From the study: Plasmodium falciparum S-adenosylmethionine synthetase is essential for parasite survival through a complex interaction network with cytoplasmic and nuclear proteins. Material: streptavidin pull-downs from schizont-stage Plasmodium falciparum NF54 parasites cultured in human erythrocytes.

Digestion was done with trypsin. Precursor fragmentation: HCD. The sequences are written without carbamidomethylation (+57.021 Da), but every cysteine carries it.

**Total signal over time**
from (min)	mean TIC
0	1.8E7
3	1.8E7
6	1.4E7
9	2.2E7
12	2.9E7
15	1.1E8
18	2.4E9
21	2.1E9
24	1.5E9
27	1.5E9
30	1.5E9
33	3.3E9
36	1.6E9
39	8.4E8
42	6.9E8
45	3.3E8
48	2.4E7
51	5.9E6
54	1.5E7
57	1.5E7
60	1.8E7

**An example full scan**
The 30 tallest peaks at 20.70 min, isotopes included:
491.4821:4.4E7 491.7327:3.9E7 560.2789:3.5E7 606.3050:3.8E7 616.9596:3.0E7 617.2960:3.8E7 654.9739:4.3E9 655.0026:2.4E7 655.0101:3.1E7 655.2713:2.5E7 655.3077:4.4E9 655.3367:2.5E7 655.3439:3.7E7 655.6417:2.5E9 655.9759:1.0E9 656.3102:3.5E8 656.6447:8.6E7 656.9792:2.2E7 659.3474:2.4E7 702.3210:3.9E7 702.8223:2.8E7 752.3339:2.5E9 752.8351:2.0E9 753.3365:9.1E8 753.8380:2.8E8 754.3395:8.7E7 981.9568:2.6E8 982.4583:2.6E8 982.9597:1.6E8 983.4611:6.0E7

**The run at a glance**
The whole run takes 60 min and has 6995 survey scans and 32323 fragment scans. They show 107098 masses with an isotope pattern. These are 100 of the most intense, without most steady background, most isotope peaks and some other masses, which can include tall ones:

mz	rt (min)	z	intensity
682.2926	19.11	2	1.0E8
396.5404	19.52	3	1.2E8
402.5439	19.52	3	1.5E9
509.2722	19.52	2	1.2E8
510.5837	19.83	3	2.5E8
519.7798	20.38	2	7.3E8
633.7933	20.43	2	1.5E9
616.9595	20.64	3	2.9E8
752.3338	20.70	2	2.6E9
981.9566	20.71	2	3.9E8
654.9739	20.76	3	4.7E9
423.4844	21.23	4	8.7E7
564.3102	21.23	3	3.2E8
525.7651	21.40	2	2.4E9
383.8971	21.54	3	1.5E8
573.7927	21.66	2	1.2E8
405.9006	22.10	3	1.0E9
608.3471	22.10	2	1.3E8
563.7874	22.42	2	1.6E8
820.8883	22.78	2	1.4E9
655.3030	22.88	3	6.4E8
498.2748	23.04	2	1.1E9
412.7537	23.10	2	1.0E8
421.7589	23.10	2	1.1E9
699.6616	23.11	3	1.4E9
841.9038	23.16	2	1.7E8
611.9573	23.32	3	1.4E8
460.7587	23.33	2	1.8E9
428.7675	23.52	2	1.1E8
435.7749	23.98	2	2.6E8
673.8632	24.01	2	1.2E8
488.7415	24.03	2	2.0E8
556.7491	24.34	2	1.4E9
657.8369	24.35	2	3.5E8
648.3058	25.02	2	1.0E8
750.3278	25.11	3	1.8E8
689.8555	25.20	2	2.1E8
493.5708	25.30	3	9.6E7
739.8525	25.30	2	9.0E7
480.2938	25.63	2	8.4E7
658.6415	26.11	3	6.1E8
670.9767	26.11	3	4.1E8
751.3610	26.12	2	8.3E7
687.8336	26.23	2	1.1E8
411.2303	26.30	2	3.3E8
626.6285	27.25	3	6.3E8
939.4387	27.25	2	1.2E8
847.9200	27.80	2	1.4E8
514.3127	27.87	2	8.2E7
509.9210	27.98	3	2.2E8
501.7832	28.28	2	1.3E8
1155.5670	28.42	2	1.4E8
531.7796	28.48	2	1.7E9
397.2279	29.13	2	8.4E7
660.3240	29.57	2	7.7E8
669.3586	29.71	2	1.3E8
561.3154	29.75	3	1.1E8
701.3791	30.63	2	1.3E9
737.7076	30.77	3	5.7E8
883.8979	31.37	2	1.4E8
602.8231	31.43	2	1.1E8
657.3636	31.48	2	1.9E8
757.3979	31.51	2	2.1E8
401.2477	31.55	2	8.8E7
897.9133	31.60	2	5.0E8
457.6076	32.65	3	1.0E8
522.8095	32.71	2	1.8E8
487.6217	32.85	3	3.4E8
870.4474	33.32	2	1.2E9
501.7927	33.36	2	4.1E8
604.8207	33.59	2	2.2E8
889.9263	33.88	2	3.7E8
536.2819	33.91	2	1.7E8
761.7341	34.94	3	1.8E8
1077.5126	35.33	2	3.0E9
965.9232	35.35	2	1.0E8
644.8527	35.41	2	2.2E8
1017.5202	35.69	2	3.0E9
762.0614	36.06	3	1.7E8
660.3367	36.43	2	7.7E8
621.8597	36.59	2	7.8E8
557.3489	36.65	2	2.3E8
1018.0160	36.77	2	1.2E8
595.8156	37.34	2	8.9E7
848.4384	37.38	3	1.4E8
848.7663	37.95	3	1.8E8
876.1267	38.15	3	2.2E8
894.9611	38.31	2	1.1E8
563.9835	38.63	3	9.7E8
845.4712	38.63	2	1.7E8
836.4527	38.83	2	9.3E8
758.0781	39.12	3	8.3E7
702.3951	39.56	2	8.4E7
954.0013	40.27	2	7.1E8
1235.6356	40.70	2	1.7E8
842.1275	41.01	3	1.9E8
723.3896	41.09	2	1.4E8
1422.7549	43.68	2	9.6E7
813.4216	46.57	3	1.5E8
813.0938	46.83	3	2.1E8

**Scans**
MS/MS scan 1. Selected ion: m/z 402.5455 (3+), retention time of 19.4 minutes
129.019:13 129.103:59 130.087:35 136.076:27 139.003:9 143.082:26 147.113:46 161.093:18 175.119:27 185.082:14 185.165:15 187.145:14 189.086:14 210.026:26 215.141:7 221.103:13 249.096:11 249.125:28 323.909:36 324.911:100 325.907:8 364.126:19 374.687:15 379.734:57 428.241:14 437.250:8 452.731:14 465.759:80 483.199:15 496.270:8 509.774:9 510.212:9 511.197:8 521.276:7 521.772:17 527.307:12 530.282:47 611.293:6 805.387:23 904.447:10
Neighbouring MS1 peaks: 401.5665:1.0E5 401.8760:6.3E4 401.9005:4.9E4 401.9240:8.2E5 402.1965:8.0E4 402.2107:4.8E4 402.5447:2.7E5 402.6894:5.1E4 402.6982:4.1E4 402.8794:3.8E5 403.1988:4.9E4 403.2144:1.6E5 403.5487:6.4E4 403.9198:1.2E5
Candidate sequences:
1. STLVGHDTFTK: 99%
Assigned peaks:
* 129.103 = y1-H2O+
* 130.087 = y1-NH3+
* 147.113 = y1+
* 161.093 = a2+
* 189.086 = b2+
* 374.687 = y6++
* 452.731 = y8++
* 496.270 = y4+
* 611.293 = y5+
* 805.387 = y7+
* 904.447 = y8+

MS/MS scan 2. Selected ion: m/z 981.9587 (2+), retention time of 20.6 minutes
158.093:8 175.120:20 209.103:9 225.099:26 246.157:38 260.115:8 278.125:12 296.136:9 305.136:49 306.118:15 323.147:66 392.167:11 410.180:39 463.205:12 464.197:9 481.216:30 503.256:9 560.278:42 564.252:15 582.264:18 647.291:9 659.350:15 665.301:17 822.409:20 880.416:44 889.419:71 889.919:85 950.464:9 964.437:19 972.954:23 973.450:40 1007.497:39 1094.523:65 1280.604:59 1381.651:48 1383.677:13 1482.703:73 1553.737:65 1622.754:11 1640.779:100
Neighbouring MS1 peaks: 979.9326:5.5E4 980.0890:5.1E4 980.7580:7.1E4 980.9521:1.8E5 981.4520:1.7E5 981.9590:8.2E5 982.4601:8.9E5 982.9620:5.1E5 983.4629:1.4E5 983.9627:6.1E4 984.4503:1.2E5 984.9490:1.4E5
Candidate sequences:
1. NAHSATTWSGQYVGGAEAR: 99%
Assigned peaks:
* 158.093 = a2+
* 175.120 = y1+
* 209.103 = internal AH
* 225.099 = internal HS
* 246.157 = y2+
* 278.125 = internal AHS-H2O
* 296.136 = internal AHS
* 305.136 = b3-H2O+
* 306.118 = b3-NH3+
* 323.147 = b3+
* 392.167 = b4-H2O+
* 410.180 = b4+
* 463.205 = b5-H2O+
* 481.216 = b5+
* 503.256 = y5+
* 560.278 = y6+
* 564.252 = b6-H2O+
* 582.264 = b6+
* 659.350 = y7+
* 665.301 = b7-H2O+
* 822.409 = y8+
* 880.416 = y17-H2O++
* 889.419 = y17++
* 889.919 = y17++ 13C
* 950.464 = y9+
* 972.954 = prec-H2O++
* 973.450 = prec-NH3++
* 1007.497 = y10+
* 1094.523 = y11+
* 1280.604 = y12+
* 1381.651 = y13+
* 1482.703 = y14+
* 1553.737 = y15+
* 1622.754 = y16-H2O+
* 1640.779 = y16+

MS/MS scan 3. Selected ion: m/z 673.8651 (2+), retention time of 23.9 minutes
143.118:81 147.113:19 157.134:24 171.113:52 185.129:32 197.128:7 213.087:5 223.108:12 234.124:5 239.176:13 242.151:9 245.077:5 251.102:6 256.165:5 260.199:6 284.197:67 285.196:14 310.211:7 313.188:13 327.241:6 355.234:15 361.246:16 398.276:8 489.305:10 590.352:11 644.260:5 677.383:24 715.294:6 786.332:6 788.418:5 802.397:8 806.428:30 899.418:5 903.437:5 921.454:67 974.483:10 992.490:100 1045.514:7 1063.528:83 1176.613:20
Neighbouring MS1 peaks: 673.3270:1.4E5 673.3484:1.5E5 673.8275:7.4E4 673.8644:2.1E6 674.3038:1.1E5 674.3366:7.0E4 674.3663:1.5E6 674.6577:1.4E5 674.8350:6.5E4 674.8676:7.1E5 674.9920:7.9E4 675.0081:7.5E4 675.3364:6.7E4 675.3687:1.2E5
Candidate sequences:
1. GILAADESTQTIK: 99%
Assigned peaks:
* 143.118 = a2+
* 147.113 = y1+
* 157.134 = internal LA-CO
* 171.113 = b2+
* 185.129 = internal LA
* 245.077 = internal DE
* 256.165 = internal LAA
* 260.199 = y2+
* 284.197 = b3+
* 327.241 = a4+
* 355.234 = b4+
* 361.246 = y3+
* 489.305 = y4+
* 590.352 = y5+
* 677.383 = y6+
* 788.418 = y7-H2O+
* 806.428 = y7+
* 903.437 = y8-H2O+
* 921.454 = y8+
* 974.483 = y9-H2O+
* 992.490 = y9+
* 1045.514 = y10-H2O+
* 1063.528 = y10+
* 1176.613 = y11+

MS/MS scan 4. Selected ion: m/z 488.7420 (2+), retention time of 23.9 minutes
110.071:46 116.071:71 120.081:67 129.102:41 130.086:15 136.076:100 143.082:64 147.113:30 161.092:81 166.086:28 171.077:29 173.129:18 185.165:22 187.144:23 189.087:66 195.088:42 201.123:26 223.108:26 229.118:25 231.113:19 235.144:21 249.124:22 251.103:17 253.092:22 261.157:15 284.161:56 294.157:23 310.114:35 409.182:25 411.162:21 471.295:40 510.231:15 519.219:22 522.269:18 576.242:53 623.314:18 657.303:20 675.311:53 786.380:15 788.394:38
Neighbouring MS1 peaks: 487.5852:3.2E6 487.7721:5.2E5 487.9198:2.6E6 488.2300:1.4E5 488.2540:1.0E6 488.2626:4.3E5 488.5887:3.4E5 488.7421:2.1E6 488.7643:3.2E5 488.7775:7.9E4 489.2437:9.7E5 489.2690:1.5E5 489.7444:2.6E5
Compared with scan 1, the neutral mass is about 229.15 Da lighter. Recurring here: that scan's b2+. Shifted by that mass: scan 1's y7+ to 576.242 (y5+ here), y8+ to 675.311 (y6+ here).
Candidate sequences:
1. STLVGHDTF: 99%
Assigned peaks:
* 110.071 = imm(H)
* 120.081 = imm(F)
* 161.092 = a2+
* 166.086 = y1+
* 171.077 = b2-H2O+
* 189.087 = b2+
* 195.088 = internal GH
* 249.124 = y2-H2O+
* 253.092 = internal HD
* 284.161 = b3-H2O+
* 294.157 = internal VGH
* 310.114 = internal GHD
* 409.182 = internal VGHD
* 411.162 = internal GHDT
* 519.219 = y4+
* 576.242 = y5+
* 657.303 = y6-H2O+
* 675.311 = y6+
* 788.394 = y7+

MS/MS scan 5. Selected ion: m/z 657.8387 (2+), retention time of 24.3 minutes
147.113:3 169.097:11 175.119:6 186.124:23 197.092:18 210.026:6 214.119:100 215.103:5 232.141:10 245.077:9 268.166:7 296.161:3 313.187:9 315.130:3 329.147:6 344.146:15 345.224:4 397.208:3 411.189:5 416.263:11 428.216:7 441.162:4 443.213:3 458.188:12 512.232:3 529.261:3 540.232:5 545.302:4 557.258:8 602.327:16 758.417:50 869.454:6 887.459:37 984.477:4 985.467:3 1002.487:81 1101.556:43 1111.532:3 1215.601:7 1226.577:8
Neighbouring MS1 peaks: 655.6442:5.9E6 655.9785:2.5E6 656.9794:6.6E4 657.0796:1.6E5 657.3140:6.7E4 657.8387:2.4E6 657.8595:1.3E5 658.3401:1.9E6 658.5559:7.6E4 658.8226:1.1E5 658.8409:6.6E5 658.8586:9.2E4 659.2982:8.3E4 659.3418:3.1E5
Candidate sequences:
1. VNVDEVGGEALGR: 99%
Assigned peaks:
* 175.119 = y1+
* 186.124 = a2+
* 197.092 = b2-NH3+
* 214.119 = b2+
* 215.103 = internal VD
* 232.141 = y2+
* 245.077 = internal DE
* 296.161 = b3-NH3+
* 313.187 = b3+
* 315.130 = internal GGEA
* 329.147 = internal NVD
* 344.146 = internal VDE
* 345.224 = y3+
* 411.189 = b4-NH3+
* 416.263 = y4+
* 428.216 = b4+
* 443.213 = internal VDEV
* 458.188 = internal NVDE
* 529.261 = a5+
* 540.232 = b5-NH3+
* 545.302 = y5+
* 557.258 = b5+
* 602.327 = y6+
* 758.417 = y8+
* 869.454 = y9-H2O+
* 887.459 = y9+
* 984.477 = y10-H2O+
* 985.467 = y10-NH3+
* 1002.487 = y10+
* 1101.556 = y11+
* 1215.601 = y12+

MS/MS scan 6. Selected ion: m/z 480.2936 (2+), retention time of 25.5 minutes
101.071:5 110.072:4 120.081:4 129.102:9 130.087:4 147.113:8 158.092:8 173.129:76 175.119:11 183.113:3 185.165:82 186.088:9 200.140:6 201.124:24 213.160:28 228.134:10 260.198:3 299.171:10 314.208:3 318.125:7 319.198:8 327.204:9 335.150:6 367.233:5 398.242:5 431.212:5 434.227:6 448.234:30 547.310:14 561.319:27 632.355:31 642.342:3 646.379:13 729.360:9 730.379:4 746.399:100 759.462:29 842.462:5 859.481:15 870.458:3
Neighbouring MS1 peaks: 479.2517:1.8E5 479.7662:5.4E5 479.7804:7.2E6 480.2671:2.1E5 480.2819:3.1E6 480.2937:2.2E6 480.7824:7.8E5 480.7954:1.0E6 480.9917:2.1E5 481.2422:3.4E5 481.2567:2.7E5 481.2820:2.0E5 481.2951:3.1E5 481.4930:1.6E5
Candidate sequences:
1. TVLVIDTAK: 99%
Assigned peaks:
* 129.102 = y1-H2O+
* 130.087 = y1-NH3+
* 147.113 = y1+
* 173.129 = a2+
* 183.113 = b2-H2O+
* 200.140 = y2-H2O+
* 201.124 = b2+
* 314.208 = b3+
* 319.198 = y3+
* 434.227 = y4+
* 547.310 = y5+
* 646.379 = y6+
* 759.462 = y7+

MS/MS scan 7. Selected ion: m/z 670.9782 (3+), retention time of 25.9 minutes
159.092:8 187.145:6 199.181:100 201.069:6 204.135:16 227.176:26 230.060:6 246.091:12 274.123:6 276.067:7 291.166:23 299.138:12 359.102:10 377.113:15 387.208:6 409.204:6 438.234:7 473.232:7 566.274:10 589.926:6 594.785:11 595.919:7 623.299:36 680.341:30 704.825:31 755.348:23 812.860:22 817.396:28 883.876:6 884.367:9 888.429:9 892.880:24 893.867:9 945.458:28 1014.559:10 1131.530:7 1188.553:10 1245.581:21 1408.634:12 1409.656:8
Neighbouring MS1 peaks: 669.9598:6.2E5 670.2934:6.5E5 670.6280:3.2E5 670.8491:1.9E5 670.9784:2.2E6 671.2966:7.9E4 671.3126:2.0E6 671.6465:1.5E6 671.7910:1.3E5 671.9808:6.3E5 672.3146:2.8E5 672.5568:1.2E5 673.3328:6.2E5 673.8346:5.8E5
Candidate sequences:
1. IICDTYGGWGAHGGGAFSGK: 99%
Assigned peaks:
* 159.092 = imm(W)
* 199.181 = a2+
* 204.135 = y2+
* 227.176 = b2+
* 274.123 = internal IC
* 276.067 = internal CD
* 291.166 = y3+
* 359.102 = internal CDT-H2O
* 377.113 = internal CDT
* 387.208 = b3+
* 409.204 = y9++
* 438.234 = y4+
* 473.232 = y11++
* 566.274 = y12++
* 594.785 = y13++
* 623.299 = y14++
* 680.341 = y8+
* 704.825 = y15++
* 755.348 = y16++
* 812.860 = y17++
* 817.396 = y9+
* 883.876 = y18-H2O++
* 884.367 = y18-NH3++
* 888.429 = y10+
* 892.880 = y18++
* 945.458 = y11+
* 1131.530 = y12+
* 1188.553 = y13+
* 1245.581 = y14+
* 1408.634 = y15+

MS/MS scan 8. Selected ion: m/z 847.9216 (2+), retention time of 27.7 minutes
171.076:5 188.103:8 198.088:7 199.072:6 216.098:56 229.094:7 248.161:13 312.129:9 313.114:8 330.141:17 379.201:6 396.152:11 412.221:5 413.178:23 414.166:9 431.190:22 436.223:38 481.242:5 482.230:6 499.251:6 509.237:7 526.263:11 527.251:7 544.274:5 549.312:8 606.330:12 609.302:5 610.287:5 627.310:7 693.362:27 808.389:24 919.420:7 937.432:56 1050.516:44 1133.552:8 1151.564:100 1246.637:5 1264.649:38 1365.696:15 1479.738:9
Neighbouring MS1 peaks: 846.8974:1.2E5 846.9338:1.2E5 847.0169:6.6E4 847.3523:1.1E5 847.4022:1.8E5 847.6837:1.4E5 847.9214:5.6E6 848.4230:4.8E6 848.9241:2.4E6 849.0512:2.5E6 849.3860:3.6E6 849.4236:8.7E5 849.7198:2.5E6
Candidate sequences:
1. TNNTLTIEDSGIGMTK: 99%
Assigned peaks:
* 188.103 = a2+
* 198.088 = b2-H2O+
* 199.072 = b2-NH3+
* 216.098 = b2+
* 229.094 = internal NN
* 248.161 = y2+
* 312.129 = b3-H2O+
* 313.114 = b3-NH3+
* 330.141 = b3+
* 379.201 = y3+
* 413.178 = b4-H2O+
* 414.166 = b4-NH3+
* 431.190 = b4+
* 436.223 = y4+
* 526.263 = b5-H2O+
* 527.251 = b5-NH3+
* 544.274 = b5+
* 549.312 = y5+
* 606.330 = y6+
* 627.310 = b6-H2O+
* 693.362 = y7+
* 808.389 = y8+
* 919.420 = y9-H2O+
* 937.432 = y9+
* 1050.516 = y10+
* 1133.552 = y11-H2O+
* 1151.564 = y11+
* 1246.637 = y12-H2O+
* 1264.649 = y12+
* 1365.696 = y13+
* 1479.738 = y14+

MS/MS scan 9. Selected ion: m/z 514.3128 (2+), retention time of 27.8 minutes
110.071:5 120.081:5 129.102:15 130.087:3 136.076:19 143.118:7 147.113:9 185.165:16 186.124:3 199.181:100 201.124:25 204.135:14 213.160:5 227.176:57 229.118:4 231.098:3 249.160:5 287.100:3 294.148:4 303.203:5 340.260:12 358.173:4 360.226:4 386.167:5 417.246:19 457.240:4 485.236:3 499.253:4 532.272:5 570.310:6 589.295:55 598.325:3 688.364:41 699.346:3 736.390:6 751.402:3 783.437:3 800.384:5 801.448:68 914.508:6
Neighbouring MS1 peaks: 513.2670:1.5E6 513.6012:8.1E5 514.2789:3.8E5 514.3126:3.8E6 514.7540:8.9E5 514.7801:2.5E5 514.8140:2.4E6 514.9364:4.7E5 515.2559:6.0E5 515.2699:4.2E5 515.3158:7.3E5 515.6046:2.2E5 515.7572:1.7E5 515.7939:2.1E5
Candidate sequences:
1. LILVGDGGVGK: 99%
Assigned peaks:
* 129.102 = y1-H2O+
* 130.087 = y1-NH3+
* 147.113 = y1+
* 185.165 = internal LV-CO
* 186.124 = y2-H2O+
* 199.181 = a2+
* 204.135 = y2+
* 213.160 = internal LV
* 227.176 = b2+
* 287.100 = internal GDGG
* 303.203 = y3+
* 340.260 = b3+
* 360.226 = y4+
* 417.246 = y5+
* 532.272 = y6+
* 589.295 = y7+
* 688.364 = y8+
* 783.437 = y9-H2O+
* 801.448 = y9+

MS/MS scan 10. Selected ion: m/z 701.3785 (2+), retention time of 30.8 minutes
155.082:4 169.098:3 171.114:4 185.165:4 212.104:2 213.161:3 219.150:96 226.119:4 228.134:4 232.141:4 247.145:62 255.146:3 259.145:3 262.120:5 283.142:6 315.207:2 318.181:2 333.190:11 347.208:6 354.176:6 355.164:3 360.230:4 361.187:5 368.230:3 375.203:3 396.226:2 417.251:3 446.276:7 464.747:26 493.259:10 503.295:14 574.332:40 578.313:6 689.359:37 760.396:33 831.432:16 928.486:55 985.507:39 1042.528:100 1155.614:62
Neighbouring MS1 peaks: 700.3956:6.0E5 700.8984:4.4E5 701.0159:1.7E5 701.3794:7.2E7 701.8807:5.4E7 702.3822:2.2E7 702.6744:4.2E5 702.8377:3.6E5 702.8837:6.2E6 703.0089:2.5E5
Candidate sequences:
1. FVLGGPAADAGLTGR: 99%
Assigned peaks:
* 155.082 = internal GP
* 169.098 = internal PA
* 171.114 = internal LG
* 185.165 = internal VL-CO
* 212.104 = internal GGP
* 213.161 = internal VL
* 219.150 = a2+
* 226.119 = internal GPA
* 228.134 = internal LGG
* 232.141 = y2+
* 247.145 = b2+
* 283.142 = internal GGPA
* 333.190 = y3+
* 355.164 = internal PAAD
* 360.230 = b3+
* 417.251 = b4+
* 446.276 = y4+
* 464.747 = y10++
* 493.259 = y11++
* 503.295 = y5+
* 574.332 = y6+
* 578.313 = y13++
* 689.359 = y7+
* 760.396 = y8+
* 831.432 = y9+
* 928.486 = y10+
* 985.507 = y11+
* 1042.528 = y12+
* 1155.614 = y13+

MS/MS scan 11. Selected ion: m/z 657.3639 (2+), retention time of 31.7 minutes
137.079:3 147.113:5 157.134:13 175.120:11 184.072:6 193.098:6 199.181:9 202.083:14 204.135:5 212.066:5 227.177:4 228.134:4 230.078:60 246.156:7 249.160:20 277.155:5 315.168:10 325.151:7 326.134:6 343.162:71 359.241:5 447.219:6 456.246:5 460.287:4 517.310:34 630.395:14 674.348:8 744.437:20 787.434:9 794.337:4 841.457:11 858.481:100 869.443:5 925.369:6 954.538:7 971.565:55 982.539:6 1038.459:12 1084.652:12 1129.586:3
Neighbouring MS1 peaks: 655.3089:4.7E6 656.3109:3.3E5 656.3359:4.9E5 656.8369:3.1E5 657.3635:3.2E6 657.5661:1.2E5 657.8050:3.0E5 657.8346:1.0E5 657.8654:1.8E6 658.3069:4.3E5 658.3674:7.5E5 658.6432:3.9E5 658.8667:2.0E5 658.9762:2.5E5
Candidate sequences:
1. NDLINNLGTIAR: 99%
Assigned peaks:
* 175.120 = y1+
* 199.181 = internal LI-CO
* 202.083 = a2+
* 212.066 = b2-H2O+
* 227.177 = internal LI
* 228.134 = internal IN
* 230.078 = b2+
* 246.156 = y2+
* 315.168 = a3+
* 325.151 = b3-H2O+
* 326.134 = b3-NH3+
* 343.162 = b3+
* 359.241 = y3+
* 456.246 = b4+
* 460.287 = y4+
* 517.310 = y5+
* 630.395 = y6+
* 744.437 = y7+
* 841.457 = y8-NH3+
* 858.481 = y8+
* 954.538 = y9-NH3+
* 971.565 = y9+
* 1084.652 = y10+

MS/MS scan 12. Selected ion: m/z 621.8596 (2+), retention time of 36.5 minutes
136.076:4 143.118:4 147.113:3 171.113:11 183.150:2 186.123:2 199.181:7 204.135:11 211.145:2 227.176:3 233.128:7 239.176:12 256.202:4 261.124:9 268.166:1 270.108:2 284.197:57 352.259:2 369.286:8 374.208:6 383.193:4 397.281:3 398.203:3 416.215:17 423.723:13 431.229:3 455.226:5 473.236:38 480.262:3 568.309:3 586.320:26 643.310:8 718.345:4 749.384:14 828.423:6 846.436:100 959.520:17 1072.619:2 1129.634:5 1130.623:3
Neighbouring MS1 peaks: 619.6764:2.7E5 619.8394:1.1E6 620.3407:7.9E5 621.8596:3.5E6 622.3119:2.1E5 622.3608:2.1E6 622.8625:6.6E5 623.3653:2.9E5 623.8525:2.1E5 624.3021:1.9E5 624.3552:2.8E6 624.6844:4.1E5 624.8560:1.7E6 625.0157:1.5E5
Candidate sequences:
1. LGILPYLGPDGK: 99%
Assigned peaks:
* 136.076 = imm(Y)
* 143.118 = a2+
* 147.113 = y1+
* 171.113 = b2+
* 183.150 = internal LP-CO
* 186.123 = y2-H2O+
* 199.181 = internal IL-CO
* 204.135 = y2+
* 211.145 = internal LP
* 227.176 = internal IL
* 233.128 = internal PY-CO
* 256.202 = a3+
* 261.124 = internal PY
* 268.166 = internal LGP
* 270.108 = internal GPD
* 284.197 = b3+
* 369.286 = a4+
* 374.208 = internal LPY
* 383.193 = internal LGPD
* 397.281 = b4+
* 398.203 = y4-H2O+
* 416.215 = y4+
* 423.723 = y8++
* 431.229 = internal PYLG
* 455.226 = y5-H2O+
* 473.236 = y5+
* 480.262 = y9++
* 568.309 = y6-H2O+
* 586.320 = y6+
* 643.310 = internal PYLGPD
* 749.384 = y7+
* 828.423 = y8-H2O+
* 846.436 = y8+
* 959.520 = y9+
* 1129.634 = y11+

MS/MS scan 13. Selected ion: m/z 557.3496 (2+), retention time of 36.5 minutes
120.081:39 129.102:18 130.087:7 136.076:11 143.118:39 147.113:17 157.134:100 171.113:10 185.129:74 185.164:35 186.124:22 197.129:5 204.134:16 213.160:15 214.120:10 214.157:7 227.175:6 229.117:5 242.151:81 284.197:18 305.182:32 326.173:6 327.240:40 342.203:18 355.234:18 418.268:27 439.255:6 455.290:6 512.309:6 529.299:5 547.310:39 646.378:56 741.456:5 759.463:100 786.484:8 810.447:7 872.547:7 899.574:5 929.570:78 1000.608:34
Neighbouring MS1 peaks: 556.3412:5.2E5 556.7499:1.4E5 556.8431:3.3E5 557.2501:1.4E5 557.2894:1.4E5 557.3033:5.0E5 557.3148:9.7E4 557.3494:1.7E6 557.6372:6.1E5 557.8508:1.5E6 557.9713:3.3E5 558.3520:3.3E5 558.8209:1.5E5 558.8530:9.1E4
Candidate sequences:
1. LAGILVELTGK: 99%
Assigned peaks:
* 129.102 = y1-H2O+
* 130.087 = y1-NH3+
* 143.118 = internal GI-CO
* 147.113 = y1+
* 157.134 = a2+
* 171.113 = internal GI
* 185.129 = b2+
* 185.164 = internal LV-CO
* 186.124 = y2-H2O+
* 204.134 = y2+
* 213.160 = internal LV
* 214.157 = a3+
* 227.175 = internal IL
* 229.117 = internal VE
* 242.151 = b3+
* 284.197 = internal GIL
* 305.182 = y3+
* 327.240 = a4+
* 342.203 = internal LVE
* 355.234 = b4+
* 418.268 = y4+
* 455.290 = internal ILVE
* 529.299 = y5-H2O+
* 547.310 = y5+
* 646.378 = y6+
* 741.456 = y7-H2O+
* 759.463 = y7+
* 872.547 = y8+
* 929.570 = y9+
* 1000.608 = y10+

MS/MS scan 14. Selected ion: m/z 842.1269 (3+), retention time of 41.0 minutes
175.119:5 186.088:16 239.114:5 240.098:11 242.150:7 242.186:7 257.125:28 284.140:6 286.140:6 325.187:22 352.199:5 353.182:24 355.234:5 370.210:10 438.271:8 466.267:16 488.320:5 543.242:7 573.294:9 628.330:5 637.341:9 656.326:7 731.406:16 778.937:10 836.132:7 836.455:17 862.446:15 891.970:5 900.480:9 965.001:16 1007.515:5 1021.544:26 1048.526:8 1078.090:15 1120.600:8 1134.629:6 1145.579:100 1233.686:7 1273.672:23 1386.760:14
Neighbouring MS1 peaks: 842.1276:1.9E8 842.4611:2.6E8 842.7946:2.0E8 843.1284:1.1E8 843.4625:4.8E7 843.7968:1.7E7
Candidate sequences:
1. QGALLLEQDGIIKPWMGGEISLR: 99%
Assigned peaks:
* 175.119 = y1+
* 186.088 = b2+
* 239.114 = b3-H2O+
* 240.098 = b3-NH3+
* 242.150 = internal GAL
* 242.186 = internal IK
* 257.125 = b3+
* 284.140 = internal PW
* 286.140 = internal DGI
* 352.199 = b4-H2O+
* 353.182 = b4-NH3+
* 355.234 = internal GALL
* 370.210 = b4+
* 466.267 = b5-NH3+
* 488.320 = y4+
* 573.294 = y10++
* 628.330 = y11-H2O++
* 637.341 = y11++
* 731.406 = y7+
* 778.937 = y14++
* 836.455 = y15++
* 862.446 = y8+
* 891.970 = y16-NH3++
* 900.480 = y16++
* 965.001 = y17++
* 1007.515 = b10-H2O+
* 1021.544 = y18++
* 1048.526 = y9+
* 1078.090 = y19++
* 1120.600 = b11-H2O+
* 1134.629 = y20++
* 1145.579 = y10+
* 1233.686 = b12-H2O+
* 1273.672 = y11+
* 1386.760 = y12+

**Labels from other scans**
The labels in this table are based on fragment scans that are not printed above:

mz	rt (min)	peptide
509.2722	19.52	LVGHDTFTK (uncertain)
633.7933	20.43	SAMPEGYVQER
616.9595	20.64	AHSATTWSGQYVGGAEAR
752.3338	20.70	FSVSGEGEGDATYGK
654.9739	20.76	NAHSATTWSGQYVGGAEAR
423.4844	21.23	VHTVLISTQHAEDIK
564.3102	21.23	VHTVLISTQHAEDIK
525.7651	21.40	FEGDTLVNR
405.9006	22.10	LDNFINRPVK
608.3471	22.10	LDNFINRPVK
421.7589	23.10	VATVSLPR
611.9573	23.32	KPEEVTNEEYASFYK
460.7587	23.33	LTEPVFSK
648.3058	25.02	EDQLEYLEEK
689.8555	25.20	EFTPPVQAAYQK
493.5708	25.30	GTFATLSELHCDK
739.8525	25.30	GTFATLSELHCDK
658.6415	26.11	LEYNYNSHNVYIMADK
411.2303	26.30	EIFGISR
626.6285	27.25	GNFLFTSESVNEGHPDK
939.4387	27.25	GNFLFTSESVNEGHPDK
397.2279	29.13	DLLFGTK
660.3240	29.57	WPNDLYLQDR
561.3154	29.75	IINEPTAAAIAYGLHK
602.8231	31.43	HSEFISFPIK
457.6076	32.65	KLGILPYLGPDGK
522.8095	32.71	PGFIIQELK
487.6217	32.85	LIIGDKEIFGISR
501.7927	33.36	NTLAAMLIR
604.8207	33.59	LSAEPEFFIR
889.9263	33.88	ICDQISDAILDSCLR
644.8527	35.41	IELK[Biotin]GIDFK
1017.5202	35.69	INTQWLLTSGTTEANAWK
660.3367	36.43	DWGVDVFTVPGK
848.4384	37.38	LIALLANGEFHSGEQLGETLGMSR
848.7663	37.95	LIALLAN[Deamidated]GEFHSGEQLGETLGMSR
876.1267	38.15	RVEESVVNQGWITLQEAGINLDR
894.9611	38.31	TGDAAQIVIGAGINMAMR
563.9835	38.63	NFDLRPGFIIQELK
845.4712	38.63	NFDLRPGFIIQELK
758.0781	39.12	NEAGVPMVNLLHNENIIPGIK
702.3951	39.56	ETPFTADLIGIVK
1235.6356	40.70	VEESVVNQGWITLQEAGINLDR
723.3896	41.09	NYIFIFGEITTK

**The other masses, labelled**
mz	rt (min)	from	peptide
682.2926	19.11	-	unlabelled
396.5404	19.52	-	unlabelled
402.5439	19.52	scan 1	STLVGHDTFTK
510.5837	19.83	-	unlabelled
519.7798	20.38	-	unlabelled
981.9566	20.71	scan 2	NAHSATTWSGQYVGGAEAR
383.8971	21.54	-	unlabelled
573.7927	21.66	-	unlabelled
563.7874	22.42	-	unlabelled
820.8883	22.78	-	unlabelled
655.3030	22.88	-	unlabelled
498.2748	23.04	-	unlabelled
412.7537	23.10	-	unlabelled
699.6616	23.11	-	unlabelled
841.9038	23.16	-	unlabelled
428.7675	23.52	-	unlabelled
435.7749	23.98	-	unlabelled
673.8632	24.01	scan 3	GILAADESTQTIK
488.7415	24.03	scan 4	STLVGHDTF
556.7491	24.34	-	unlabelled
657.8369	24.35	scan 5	VNVDEVGGEALGR
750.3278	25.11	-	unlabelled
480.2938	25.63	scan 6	TVLVIDTAK
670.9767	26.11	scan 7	IICDTYGGWGAHGGGAFSGK
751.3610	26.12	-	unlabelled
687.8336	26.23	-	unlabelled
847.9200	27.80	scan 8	TNNTLTIEDSGIGMTK
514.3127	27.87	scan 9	LILVGDGGVGK
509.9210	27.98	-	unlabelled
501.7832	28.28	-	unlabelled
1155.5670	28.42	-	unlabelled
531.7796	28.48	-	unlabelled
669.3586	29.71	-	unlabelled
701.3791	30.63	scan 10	FVLGGPAADAGLTGR
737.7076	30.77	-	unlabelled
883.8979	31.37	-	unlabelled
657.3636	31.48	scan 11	NDLINNLGTIAR
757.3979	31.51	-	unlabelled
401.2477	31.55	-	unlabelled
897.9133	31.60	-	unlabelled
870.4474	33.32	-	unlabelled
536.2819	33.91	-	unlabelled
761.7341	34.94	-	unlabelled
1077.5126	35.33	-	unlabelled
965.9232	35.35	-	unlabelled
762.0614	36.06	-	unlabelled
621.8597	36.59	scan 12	LGILPYLGPDGK
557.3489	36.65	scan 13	LAGILVELTGK
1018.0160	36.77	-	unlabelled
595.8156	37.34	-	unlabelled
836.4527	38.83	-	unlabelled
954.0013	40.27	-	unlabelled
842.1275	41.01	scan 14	QGALLLEQDGIIKPWMGGEISLR
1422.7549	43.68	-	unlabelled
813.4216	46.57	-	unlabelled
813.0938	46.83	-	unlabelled